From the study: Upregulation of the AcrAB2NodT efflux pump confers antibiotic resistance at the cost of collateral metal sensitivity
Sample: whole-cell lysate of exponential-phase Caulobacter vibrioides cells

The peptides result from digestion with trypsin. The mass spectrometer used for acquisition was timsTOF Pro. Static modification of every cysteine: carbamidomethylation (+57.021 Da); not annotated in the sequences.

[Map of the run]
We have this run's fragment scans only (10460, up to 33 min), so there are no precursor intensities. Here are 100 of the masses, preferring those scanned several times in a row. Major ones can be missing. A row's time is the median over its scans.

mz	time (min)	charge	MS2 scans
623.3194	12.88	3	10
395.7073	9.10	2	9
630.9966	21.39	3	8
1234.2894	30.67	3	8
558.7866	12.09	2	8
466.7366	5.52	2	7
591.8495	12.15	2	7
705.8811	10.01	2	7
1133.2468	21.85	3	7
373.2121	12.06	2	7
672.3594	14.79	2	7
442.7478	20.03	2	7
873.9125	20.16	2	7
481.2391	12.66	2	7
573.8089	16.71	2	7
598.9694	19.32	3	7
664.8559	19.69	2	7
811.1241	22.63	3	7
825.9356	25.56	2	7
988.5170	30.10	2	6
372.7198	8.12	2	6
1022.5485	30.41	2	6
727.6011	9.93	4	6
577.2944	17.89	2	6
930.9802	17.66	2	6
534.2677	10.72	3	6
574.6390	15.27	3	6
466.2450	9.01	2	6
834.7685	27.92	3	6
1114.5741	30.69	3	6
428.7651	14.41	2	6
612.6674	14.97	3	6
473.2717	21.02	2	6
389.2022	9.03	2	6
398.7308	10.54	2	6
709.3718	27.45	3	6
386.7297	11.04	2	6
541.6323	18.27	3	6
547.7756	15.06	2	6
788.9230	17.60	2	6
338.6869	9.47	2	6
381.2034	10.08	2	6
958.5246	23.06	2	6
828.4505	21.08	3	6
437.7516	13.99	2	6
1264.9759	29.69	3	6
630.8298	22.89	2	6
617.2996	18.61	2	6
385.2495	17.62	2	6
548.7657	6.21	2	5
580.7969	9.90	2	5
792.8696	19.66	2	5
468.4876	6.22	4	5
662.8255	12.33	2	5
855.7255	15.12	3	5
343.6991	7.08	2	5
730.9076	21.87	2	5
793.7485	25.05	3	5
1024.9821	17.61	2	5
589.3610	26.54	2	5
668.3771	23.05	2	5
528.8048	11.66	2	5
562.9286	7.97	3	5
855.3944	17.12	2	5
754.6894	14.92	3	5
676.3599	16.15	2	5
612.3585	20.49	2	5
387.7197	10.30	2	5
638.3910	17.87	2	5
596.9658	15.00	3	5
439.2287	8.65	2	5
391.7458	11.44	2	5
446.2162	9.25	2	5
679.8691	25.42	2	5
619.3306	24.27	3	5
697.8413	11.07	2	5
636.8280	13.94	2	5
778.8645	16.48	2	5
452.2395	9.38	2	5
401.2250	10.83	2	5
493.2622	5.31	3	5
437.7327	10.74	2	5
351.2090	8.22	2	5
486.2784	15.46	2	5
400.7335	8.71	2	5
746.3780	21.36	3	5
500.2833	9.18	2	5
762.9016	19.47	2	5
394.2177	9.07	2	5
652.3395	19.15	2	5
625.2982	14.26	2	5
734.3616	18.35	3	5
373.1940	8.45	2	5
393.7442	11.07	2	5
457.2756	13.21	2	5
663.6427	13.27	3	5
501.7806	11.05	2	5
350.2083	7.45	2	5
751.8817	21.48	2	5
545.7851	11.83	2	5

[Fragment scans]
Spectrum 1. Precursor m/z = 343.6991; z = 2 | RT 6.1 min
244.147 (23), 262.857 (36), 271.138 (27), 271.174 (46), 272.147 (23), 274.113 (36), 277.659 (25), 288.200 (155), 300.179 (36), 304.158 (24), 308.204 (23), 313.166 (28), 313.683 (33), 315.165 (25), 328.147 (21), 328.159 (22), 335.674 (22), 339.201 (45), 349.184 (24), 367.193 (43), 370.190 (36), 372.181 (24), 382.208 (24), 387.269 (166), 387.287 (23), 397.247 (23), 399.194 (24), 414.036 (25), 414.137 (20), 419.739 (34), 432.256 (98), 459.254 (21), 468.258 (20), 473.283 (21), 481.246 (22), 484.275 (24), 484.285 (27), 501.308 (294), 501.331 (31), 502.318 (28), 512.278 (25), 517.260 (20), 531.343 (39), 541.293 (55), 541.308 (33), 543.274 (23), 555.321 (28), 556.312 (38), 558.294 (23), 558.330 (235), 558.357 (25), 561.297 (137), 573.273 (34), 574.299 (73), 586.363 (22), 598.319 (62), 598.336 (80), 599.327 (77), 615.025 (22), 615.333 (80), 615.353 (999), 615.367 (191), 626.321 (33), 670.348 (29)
Annotated peaks:
288.200 y2+
387.269 y3+
501.308 y4+
558.330 y5+
615.353 y6+
399.194 b5+
512.278 b6+
271.174 y2-NH3+
484.285 y4-NH3+
541.308 y5-NH3+
598.319 y6-NH3+
271.138 int. GNV
328.159 int. GGNV
Potential peptides:
1. AGGNVIR | almost certain
From: Outer membrane beta-barrel protein (CC_0163, Q9ABR3)

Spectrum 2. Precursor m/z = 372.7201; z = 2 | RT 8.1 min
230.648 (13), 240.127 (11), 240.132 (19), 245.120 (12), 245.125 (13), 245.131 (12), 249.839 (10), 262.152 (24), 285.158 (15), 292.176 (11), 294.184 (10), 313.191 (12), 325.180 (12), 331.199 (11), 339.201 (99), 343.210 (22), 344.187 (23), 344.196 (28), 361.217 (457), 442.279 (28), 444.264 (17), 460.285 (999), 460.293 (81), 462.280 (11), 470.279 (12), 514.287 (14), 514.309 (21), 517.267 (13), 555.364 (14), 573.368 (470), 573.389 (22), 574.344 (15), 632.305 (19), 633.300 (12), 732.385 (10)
Annotated peaks:
262.152 y2+
361.217 y3+
460.285 y4+
230.648 y4++
573.368 y5+
285.158 b3+
245.125 y2-NH3+
343.210 y3-H2O+
344.196 y3-NH3+
442.279 y4-H2O+
555.364 y5-H2O+
Potential peptides:
1. GNIVVSR | almost certain
From: 30S ribosomal protein S1 (CCNA_03702, A0A0H3CCW5)

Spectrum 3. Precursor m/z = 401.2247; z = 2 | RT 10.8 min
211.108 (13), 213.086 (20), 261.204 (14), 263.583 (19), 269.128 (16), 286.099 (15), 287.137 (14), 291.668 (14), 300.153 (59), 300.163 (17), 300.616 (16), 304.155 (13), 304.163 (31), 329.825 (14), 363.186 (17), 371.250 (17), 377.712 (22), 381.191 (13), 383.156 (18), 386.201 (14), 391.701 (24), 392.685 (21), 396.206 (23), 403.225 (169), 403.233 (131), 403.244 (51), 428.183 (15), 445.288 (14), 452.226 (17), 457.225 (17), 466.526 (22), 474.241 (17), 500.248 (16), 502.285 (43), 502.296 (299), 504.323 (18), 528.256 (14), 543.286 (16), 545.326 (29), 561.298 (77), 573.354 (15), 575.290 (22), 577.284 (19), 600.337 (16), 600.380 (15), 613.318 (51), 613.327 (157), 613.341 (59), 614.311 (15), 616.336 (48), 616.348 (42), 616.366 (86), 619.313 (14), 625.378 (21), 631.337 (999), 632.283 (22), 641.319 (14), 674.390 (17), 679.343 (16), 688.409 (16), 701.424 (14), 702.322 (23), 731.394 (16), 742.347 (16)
Annotated peaks:
304.163 y2+
403.233 y3+
502.296 y4+
631.337 y5+
300.153 b3+
287.137 y2-NH3+
386.201 y3-NH3+
613.327 y5-H2O+
614.311 y5-NH3+
457.225 int. EVVE
Potential peptides:
1. GIEVVER | highly likely
From: Branched-chain-amino-acid aminotransferase (ilvE, Q9A4A8)

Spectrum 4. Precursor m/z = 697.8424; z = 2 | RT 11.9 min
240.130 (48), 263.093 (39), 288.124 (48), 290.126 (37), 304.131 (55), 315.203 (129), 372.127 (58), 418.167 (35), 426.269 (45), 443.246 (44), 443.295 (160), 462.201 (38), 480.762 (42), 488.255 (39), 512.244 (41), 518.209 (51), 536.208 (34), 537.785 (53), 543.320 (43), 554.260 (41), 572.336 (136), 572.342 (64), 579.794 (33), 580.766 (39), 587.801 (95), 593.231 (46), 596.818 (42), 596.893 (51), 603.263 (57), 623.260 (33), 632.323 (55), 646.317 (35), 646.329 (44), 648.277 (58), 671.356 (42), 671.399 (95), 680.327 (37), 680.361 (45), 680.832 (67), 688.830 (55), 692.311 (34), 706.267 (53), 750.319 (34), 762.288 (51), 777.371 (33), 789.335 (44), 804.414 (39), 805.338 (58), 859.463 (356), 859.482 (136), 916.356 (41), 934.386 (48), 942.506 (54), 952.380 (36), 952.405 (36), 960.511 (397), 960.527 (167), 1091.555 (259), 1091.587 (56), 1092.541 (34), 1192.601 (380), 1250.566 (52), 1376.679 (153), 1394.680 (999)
Annotated peaks:
315.203 y3+
443.295 y4+
572.342 y5+
671.399 y6+
859.463 y8+
960.511 y9+
480.762 y9++
1091.555 y10+
1192.601 y11+
596.818 y11++
632.323 y12++
304.131 b3+
593.231 b6+
952.405 b9+
426.269 y4-NH3+
942.506 y9-H2O+
587.801 y11-H2O++
518.209 b5-H2O+
706.267 b7-H2O+
805.338 b8-H2O+
934.386 b9-H2O+
580.766 b11-NH3++
688.830 p-H2O++
1394.680 p+
488.255 int. MVEK
Potential peptides:
1. MATMTGMVEKPAK | almost certain
From: UTP--glucose-1-phosphate uridylyltransferase (galU, A0A290MR85)

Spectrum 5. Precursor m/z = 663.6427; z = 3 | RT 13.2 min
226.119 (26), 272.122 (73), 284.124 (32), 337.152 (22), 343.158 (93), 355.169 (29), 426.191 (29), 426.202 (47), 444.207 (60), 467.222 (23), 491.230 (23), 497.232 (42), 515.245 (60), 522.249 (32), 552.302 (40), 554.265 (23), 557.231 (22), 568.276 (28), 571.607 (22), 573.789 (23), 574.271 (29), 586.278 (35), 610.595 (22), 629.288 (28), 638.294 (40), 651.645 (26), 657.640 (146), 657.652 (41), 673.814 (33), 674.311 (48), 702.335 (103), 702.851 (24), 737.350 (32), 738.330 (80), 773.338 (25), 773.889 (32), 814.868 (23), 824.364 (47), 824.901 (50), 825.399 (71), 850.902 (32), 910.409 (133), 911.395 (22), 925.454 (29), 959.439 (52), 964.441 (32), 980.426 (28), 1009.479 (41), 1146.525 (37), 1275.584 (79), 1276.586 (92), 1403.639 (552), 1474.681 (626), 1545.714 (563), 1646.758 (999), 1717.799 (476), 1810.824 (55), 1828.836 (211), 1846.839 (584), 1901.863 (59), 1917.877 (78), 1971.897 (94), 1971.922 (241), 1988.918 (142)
Annotated peaks:
552.302 y4+
910.409 y8+
1009.479 y9+
1146.525 y10+
1275.584 y11+
638.294 y11++
673.814 y12++
1403.639 y13+
1474.681 y14+
1545.714 y15+
1646.758 y16+
1717.799 y17+
1846.839 y18+
1917.877 y19+
959.439 y19++
272.122 b3+
343.158 b4+
444.207 b5+
515.245 b6+
586.278 b7+
629.288 y11-H2O++
814.868 y16-H2O++
1828.836 y18-H2O+
426.202 b5-H2O+
497.232 b6-H2O+
568.276 b7-H2O+
657.640 p-H2O+++
1988.918 p+
674.311 y12++ M+1
1276.586 y11+ M+1
Potential peptides:
1. AAEATAAGAEHVGADDLYEK | almost certain
From: Large ribosomal subunit protein uL1 (rplA, Q9AAG0)

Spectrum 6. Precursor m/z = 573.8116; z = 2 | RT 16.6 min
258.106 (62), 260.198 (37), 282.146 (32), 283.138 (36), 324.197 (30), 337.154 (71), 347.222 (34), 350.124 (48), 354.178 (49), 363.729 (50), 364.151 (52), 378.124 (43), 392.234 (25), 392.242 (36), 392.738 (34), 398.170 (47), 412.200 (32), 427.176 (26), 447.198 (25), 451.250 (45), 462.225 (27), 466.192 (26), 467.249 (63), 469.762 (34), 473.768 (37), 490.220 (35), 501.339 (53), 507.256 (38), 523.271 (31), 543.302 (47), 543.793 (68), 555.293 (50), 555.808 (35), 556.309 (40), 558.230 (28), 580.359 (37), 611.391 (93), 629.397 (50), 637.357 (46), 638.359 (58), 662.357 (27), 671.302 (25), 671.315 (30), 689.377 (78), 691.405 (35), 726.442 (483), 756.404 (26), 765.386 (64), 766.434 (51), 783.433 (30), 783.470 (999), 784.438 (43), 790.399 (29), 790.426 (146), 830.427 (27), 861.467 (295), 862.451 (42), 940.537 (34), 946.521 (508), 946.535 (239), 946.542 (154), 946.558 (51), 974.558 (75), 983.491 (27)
Annotated peaks:
260.198 y2+
501.339 y4+
629.397 y5+
726.442 y6+
363.729 y6++
783.470 y7+
392.242 y7++
946.535 y8+
473.768 y8++
364.151 b3+
983.491 b9-NH3+
283.138 int. GPQ
354.178 int. PQQ
Potential peptides:
1. AEYGPQQILK | almost certain
From: Adenosylhomocysteinase (ahcY, Q9ABH0)

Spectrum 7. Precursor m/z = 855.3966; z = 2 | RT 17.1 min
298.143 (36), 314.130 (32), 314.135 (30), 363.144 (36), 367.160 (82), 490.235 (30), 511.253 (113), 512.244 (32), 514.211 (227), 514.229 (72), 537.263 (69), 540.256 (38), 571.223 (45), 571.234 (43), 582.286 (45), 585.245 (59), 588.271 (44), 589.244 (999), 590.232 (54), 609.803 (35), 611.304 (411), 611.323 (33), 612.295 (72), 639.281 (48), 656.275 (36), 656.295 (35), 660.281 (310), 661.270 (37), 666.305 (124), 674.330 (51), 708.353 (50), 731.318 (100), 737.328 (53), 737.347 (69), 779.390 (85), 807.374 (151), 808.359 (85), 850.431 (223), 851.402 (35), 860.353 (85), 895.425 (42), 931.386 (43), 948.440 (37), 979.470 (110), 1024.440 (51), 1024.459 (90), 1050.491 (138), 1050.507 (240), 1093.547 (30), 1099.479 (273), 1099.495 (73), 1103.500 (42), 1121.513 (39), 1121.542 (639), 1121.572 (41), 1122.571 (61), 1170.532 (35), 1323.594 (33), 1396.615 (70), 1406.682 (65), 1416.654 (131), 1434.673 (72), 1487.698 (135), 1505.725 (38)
Annotated peaks:
363.144 y4+
589.244 y6+
660.281 y7+
731.318 y8+
860.353 y9+
931.386 y10+
1099.495 y12+
1170.532 y13+
1396.615 y15+
540.256 b5+
611.304 b6+
708.353 b7+
779.390 b8+
850.431 b9+
979.470 b10+
1050.507 b11+
1121.542 b12+
1434.673 b15+
1505.725 b16+
571.234 y6-H2O+
1416.654 b15-H2O+
1487.698 b16-H2O+
1093.547 a12+
1406.682 a15+
314.135 int. PES
511.253 int. PAAEAA
514.211 int. PESAE
537.263 int. PEAPAA
Potential peptides:
1. ELAPEAPAAEAAPESAEG | almost certain
From: Small ribosomal subunit protein uS2 (rpsB, Q9A703)

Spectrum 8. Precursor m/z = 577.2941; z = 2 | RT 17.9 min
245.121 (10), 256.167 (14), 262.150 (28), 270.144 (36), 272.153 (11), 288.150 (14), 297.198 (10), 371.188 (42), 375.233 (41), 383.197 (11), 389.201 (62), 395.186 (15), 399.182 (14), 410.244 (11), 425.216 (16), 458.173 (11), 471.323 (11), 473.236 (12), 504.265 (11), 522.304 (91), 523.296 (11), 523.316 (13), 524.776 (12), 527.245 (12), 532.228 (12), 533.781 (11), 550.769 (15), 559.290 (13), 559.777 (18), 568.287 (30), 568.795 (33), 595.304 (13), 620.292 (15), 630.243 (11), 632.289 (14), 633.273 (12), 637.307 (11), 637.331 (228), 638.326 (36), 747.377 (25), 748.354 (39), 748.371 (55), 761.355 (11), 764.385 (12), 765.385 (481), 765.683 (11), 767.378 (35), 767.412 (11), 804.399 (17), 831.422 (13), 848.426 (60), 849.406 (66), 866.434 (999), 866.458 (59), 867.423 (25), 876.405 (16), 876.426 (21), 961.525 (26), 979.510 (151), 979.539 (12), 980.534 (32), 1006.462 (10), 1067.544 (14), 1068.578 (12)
Annotated peaks:
262.150 y2+
375.233 y3+
522.304 y4+
637.331 y5+
765.385 y6+
383.197 y6++
866.434 y7+
979.510 y8+
533.781 y9++
288.150 b3+
389.201 b4+
632.289 b6+
245.121 y2-NH3+
620.292 y5-NH3+
747.377 y6-H2O+
748.354 y6-NH3+
848.426 y7-H2O+
849.406 y7-NH3+
425.216 y7-NH3++
961.525 y8-H2O+
524.776 y9-H2O++
270.144 b3-H2O+
371.188 b4-H2O+
761.355 b7-H2O+
568.287 p-H2O++
Potential peptides:
1. SSITQDFISR | almost certain
From: TonB-dependent receptor (CC_0210, Q9ABL7)

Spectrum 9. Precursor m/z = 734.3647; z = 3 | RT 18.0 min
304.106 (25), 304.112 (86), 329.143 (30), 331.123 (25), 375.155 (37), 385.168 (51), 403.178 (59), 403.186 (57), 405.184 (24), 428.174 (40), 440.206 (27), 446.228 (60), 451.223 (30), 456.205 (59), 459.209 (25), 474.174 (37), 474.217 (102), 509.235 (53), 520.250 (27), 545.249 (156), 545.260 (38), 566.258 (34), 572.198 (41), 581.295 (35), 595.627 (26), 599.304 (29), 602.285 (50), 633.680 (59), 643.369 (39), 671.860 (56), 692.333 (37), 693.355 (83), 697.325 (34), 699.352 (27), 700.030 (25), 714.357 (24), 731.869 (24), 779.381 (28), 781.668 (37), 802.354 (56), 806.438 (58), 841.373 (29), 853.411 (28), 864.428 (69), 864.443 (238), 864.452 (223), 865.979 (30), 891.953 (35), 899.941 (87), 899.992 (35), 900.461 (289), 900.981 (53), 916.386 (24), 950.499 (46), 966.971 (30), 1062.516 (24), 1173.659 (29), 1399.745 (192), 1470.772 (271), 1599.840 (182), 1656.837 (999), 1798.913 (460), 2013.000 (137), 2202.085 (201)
Annotated peaks:
693.355 y6+
806.438 y7+
671.860 y12++
1399.745 y13+
1470.772 y14+
1599.840 y15+
1656.837 y16+
864.443 y17++
1798.913 y18+
2013.000 y20+
304.112 b3+
403.186 b4+
474.217 b5+
545.260 b6+
602.285 b7+
802.354 b9+
916.386 b11+
385.168 b4-H2O+
456.205 b5-H2O+
841.373 b10-H2O+
329.143 int. AAGE
Potential peptides:
1. STDVAAGEAGGITQHIGAYQVR | almost certain
From: Translation initiation factor IF-2 (infB, Q9AC25)

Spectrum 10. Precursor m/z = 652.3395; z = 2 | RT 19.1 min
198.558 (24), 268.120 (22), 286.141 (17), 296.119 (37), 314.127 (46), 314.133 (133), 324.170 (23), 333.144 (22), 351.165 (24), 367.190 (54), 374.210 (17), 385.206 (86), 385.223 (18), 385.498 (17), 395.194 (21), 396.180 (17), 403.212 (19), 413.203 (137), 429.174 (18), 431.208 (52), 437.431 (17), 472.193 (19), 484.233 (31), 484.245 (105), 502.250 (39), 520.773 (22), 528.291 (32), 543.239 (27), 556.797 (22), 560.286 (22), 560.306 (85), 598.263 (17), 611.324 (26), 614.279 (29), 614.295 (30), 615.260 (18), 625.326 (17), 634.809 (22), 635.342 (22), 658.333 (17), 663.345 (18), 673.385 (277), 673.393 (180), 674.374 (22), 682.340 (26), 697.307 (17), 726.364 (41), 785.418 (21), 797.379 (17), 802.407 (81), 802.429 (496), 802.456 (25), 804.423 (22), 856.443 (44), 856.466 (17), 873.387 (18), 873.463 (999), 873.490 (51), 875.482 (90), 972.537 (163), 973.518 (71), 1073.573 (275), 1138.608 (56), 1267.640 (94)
Annotated peaks:
560.306 y5+
673.385 y6+
802.429 y7+
873.463 y8+
972.537 y9+
1073.573 y10+
431.208 b4+
502.250 b5+
856.443 y8-NH3+
528.291 y10-H2O++
314.133 b3-H2O+
413.203 b4-H2O+
484.245 b5-H2O+
726.364 b7-H2O+
Potential peptides:
1. ETTVAELNDALK | almost certain
From: Glyceraldehyde 3-phosphate dehydrogenase (CC_3248, Q9A3F6)

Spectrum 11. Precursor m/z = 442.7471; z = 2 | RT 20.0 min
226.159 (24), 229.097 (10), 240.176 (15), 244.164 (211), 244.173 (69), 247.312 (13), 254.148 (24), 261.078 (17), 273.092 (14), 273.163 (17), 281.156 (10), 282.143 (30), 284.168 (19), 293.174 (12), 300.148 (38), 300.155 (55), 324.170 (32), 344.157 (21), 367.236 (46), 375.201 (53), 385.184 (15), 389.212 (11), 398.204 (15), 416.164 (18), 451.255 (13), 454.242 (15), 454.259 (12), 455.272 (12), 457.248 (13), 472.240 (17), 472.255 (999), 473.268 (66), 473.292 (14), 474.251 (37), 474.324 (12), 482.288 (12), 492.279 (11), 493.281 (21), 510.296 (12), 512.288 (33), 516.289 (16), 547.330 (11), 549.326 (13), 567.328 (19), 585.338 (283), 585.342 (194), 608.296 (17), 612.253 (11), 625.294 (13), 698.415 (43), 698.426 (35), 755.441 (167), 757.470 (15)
Annotated peaks:
244.164 y2+
375.201 y3+
472.255 y4+
585.342 y5+
293.174 y5++
698.426 y6+
755.441 y7+
300.155 b3+
510.296 b5+
282.143 b3-H2O+
492.279 b5-H2O+
Potential peptides:
1. EGLLPMPK | almost certain
From: Small ribosomal subunit protein bS21 (rpsU, Q9A3A7)

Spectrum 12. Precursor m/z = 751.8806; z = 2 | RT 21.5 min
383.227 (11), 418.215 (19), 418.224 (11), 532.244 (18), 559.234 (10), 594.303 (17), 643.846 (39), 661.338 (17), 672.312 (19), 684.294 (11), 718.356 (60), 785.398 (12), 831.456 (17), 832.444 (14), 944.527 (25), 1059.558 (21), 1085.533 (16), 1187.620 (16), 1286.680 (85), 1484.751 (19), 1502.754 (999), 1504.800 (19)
Annotated peaks:
418.224 y3+
661.338 y5+
718.356 y6+
831.456 y7+
944.527 y8+
1059.558 y9+
1187.620 y10+
594.303 y10++
1286.680 y11+
643.846 y11++
559.234 b5+
672.312 b6+
785.398 b7+
1085.533 b10+
1502.754 p+
Potential peptides:
1. TDVQDIIGKDWGR | almost certain
From: TonB-dependent receptor (CC_3013, Q9A430)

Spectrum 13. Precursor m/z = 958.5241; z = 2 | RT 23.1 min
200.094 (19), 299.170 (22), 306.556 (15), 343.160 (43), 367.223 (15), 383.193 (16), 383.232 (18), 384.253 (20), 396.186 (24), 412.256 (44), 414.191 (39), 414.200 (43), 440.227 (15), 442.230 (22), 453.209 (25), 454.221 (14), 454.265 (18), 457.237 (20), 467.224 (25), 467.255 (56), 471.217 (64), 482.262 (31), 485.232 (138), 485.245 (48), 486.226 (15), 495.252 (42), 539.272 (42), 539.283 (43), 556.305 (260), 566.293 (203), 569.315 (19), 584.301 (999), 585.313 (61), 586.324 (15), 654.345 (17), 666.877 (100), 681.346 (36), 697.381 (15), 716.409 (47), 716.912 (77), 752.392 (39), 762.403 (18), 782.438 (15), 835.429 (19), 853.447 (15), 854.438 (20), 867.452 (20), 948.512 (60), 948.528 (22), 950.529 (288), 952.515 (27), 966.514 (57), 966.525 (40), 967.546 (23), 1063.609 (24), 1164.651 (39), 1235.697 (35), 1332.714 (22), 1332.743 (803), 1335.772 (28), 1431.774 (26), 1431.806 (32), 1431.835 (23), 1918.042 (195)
Annotated peaks:
586.324 y6+
782.438 y8+
950.529 y10+
1063.609 y11+
1164.651 y12+
1235.697 y13+
1332.743 y14+
666.877 y14++
1431.806 y15+
716.409 y15++
343.160 b4+
414.200 b5+
485.232 b6+
584.301 b7+
681.346 b8+
752.392 b9+
853.447 b10+
966.525 b11+
467.255 y10-NH3++
396.186 b5-H2O+
467.224 b6-H2O+
566.293 b7-H2O+
835.429 b10-H2O+
948.512 b11-H2O+
457.237 a6+
556.305 a7+
716.912 y15++ M+1
Potential peptides:
1. GLGDAAVPATIPAPVEAAPAK | almost certain
From: Large ribosomal subunit protein bL21 (rplU, Q9ABB2)

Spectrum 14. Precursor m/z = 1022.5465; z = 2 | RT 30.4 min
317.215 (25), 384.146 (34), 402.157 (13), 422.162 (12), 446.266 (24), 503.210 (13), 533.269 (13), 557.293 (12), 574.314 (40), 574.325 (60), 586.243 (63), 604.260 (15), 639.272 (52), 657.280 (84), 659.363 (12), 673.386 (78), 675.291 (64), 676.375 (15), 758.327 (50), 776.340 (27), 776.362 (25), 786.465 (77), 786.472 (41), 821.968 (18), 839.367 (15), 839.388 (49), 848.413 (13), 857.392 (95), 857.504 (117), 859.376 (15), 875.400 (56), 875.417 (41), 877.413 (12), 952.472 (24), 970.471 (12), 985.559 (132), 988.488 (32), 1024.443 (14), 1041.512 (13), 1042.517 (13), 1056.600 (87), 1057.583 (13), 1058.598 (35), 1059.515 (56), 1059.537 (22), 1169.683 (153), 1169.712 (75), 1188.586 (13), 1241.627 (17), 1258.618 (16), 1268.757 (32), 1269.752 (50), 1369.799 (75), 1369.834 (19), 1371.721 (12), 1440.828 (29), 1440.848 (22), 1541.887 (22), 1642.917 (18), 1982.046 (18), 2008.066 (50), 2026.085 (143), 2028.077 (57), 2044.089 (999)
Annotated peaks:
317.215 y3+
446.266 y4+
574.325 y5+
673.386 y6+
786.472 y7+
857.504 y8+
985.559 y9+
1056.600 y10+
1169.683 y11+
1268.757 y12+
1369.799 y13+
1440.848 y14+
1541.887 y15+
1642.917 y16+
821.968 y16++
402.157 b5+
503.210 b6+
604.260 b7+
675.291 b8+
776.340 b9+
875.417 b10+
988.488 b11+
1059.537 b12+
1258.618 b14+
1371.721 b15+
557.293 y5-NH3+
384.146 b5-H2O+
586.243 b7-H2O+
657.280 b8-H2O+
758.327 b9-H2O+
857.392 b10-H2O+
970.471 b11-H2O+
1041.512 b12-H2O+
2044.089 p+
1042.517 b12-H2O+ M+1
Potential peptides:
1. AGDGTTTATVLAQAIVQEGLK | almost certain
From: Chaperonin GroEL (groEL, P0CAT9)

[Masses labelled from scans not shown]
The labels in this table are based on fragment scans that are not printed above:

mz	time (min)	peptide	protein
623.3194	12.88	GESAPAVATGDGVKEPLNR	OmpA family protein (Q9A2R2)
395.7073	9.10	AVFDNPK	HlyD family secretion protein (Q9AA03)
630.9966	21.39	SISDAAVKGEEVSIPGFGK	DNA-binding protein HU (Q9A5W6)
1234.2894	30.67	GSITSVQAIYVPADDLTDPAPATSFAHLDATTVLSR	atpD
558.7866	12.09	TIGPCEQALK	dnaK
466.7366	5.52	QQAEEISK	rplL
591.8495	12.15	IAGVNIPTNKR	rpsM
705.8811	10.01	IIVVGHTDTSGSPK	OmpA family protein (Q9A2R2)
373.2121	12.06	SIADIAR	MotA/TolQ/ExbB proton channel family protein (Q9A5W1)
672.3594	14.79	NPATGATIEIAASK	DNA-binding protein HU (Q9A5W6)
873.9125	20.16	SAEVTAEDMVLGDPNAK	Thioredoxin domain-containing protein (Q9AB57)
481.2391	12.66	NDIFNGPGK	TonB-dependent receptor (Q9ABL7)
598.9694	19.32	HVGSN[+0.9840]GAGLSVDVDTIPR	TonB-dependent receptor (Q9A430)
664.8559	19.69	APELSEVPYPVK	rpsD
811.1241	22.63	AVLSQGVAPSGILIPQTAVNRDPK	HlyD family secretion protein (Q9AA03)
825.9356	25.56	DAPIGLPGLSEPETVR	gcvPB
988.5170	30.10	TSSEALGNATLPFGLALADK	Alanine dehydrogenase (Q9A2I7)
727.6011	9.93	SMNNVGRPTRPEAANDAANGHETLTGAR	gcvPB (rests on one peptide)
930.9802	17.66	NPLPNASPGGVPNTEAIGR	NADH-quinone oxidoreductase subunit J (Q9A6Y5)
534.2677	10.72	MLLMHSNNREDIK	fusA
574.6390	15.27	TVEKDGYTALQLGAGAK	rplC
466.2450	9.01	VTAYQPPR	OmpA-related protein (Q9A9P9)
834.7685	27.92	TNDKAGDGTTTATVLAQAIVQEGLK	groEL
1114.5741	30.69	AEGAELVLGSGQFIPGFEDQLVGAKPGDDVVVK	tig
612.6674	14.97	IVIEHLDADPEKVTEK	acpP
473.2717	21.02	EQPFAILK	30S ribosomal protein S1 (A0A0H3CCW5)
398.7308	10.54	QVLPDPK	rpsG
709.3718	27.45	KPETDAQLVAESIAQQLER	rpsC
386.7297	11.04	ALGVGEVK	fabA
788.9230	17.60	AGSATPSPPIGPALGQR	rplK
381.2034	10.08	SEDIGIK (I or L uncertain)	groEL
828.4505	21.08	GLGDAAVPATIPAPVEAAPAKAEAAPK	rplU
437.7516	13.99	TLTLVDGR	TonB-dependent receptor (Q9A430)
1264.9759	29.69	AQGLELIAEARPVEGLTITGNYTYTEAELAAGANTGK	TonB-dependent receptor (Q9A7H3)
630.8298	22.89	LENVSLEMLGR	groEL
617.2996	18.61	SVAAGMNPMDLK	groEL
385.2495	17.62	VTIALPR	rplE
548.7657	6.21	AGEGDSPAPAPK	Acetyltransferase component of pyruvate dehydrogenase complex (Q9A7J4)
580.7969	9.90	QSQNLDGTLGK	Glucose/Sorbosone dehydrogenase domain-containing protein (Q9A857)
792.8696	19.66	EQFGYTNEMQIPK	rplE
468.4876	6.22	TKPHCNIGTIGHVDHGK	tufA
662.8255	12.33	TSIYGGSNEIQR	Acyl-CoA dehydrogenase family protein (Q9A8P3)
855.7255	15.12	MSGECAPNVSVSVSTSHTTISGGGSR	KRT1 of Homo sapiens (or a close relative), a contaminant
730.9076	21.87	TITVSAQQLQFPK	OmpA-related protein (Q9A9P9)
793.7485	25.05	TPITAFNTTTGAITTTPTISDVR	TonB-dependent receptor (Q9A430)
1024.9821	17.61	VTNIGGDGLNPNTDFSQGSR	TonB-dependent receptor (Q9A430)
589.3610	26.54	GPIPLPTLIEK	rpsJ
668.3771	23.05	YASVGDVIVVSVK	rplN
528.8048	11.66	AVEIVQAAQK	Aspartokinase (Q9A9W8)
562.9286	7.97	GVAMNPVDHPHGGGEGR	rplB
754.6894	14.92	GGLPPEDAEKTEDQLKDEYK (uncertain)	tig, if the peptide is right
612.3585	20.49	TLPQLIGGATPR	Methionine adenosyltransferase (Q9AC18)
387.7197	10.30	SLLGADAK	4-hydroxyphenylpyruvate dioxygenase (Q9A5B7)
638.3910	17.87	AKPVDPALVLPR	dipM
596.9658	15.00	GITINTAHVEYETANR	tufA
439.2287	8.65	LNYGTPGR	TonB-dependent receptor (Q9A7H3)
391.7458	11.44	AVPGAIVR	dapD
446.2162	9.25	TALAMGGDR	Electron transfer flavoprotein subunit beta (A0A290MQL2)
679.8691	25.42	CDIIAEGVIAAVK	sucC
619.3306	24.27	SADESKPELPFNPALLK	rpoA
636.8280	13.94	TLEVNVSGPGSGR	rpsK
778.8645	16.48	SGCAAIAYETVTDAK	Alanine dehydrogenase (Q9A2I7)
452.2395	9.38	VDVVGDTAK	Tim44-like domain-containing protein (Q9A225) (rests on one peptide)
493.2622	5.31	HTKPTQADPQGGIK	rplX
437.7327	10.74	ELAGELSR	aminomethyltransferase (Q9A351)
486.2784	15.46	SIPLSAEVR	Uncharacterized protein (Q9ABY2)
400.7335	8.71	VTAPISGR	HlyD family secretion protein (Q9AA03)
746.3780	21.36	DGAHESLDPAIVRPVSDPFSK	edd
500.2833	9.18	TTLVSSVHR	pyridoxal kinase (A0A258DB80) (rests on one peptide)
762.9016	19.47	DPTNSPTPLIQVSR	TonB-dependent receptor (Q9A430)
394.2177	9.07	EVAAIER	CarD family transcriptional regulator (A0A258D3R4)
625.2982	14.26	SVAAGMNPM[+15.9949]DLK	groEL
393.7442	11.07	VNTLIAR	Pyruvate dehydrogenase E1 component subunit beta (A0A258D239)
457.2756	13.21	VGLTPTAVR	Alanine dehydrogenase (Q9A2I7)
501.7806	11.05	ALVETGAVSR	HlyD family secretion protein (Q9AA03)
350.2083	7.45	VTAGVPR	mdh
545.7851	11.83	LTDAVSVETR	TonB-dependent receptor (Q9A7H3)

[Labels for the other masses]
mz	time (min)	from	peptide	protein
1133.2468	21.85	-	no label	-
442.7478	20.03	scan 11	EGLLPMPK	rpsU
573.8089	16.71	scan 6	AEYGPQQILK	ahcY
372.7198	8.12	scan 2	GNIVVSR	30S ribosomal protein S1 (A0A0H3CCW5)
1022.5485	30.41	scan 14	AGDGTTTATVLAQAIVQEGLK	groEL
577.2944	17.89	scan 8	SSITQDFISR	TonB-dependent receptor (Q9ABL7)
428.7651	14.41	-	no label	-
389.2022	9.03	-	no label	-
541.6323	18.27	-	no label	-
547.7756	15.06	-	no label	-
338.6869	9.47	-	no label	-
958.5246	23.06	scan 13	GLGDAAVPATIPAPVEAAPAK	rplU
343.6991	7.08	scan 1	AGGNVIR	Outer membrane beta-barrel protein (Q9ABR3)
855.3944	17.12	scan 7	ELAPEAPAAEAAPESAEG	rpsB
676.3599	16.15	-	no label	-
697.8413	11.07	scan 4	MATMTGMVEKPAK	galU
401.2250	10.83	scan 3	GIEVVER	ilvE
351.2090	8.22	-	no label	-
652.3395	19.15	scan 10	ETTVAELNDALK	Glyceraldehyde 3-phosphate dehydrogenase (Q9A3F6)
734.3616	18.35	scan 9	STDVAAGEAGGITQHIGAYQVR	infB
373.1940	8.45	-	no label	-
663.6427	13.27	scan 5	AAEATAAGAEHVGADDLYEK	rplA
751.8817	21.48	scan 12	TDVQDIIGKDWGR	TonB-dependent receptor (Q9A430)

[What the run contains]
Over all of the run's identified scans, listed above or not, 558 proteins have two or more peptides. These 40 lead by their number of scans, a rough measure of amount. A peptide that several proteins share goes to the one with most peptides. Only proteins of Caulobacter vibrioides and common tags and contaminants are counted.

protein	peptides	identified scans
Chaperonin GroEL (groEL, P0CAT9)	65	156
TonB-dependent receptor (CC_3013, Q9A430)	53	123
DNA-directed RNA polymerase subunit beta' (rpoC, Q9AAU1)	63	117
Elongation factor Tu (tufA, Q99QM0)	32	114
DNA-directed RNA polymerase subunit beta (rpoB, Q9AAU2)	55	103
30S ribosomal protein S1 (CCNA_03702, A0A0H3CCW5)	46	99
HlyD family secretion protein (CC_0808, Q9AA03)	37	99
Elongation factor G (fusA, Q9A3K4)	39	95
TonB-dependent receptor (CC_1750, Q9A7H3)	49	89
Alanine dehydrogenase (CC_3574, Q9A2I7)	32	84
TonB-dependent receptor (CCNA_02910, A0A0H3CBS1)	37	74
TonB-dependent receptor (CC_0210, Q9ABL7)	32	72
ATP synthase subunit alpha (atpA, Q9A2V7)	37	71
Polyribonucleotide nucleotidyltransferase (pnp, Q9AC32)	35	71
Chaperone protein DnaK (dnaK, P20442)	33	70
Keratin, type II cytoskeletal 1 (KRT1, P04264, Homo sapiens), a common contaminant	33	70
OmpA family protein (CC_3494, Q9A2R2)	20	70
ATP synthase subunit beta (atpD, Q9A2V9)	31	66
Trigger factor (tig, P0CAX0)	26	65
DNA-binding protein HU (CC_2331, Q9A5W6)	17	62
TonB-dependent receptor (CC_2194, Q9A6A0)	29	57
Large ribosomal subunit protein uL2 (rplB, Q9A8V0)	19	53
Outer membrane beta-barrel protein (CC_0163, Q9ABR3)	23	52
Uncharacterized protein (CC_0088, Q9ABY2)	30	51
Aconitate hydratase (CC_3667, Q9A299)	29	51
OmpA-related protein (CC_0925, Q9A9P9)	27	49
Elongation factor Ts (tsf, Q9A704)	24	49
Enolase (eno, Q9A7J9)	25	48
Succinate--CoA ligase [ADP-forming] subunit beta (sucC, Q9AB94)	24	47
Large ribosomal subunit protein bL25 (rplY, Q9AAV8)	20	47
TonB-dependent receptor (CC_3146, Q9A3Q6)	30	45
TonB-dependent receptor (CC_1970, Q9A6W2)	23	43
Small ribosomal subunit protein uS2 (rpsB, Q9A703)	18	43
DNA-directed RNA polymerase subunit alpha (rpoA, Q9A8S9)	19	42
Small ribosomal subunit protein uS3 (rpsC, Q9A8U7)	17	42
Large ribosomal subunit protein uL1 (rplA, Q9AAG0)	14	40
Keratin, type I cytoskeletal 9 (KRT9, P35527, Homo sapiens), a common contaminant	19	38
Glyceraldehyde 3-phosphate dehydrogenase (CC_3248, Q9A3F6)	16	38
Large ribosomal subunit protein uL3 (rplC, Q9A8V3)	13	38
Keratin, type I cytoskeletal 10 (KRT10, P13645, Homo sapiens), a common contaminant	24	37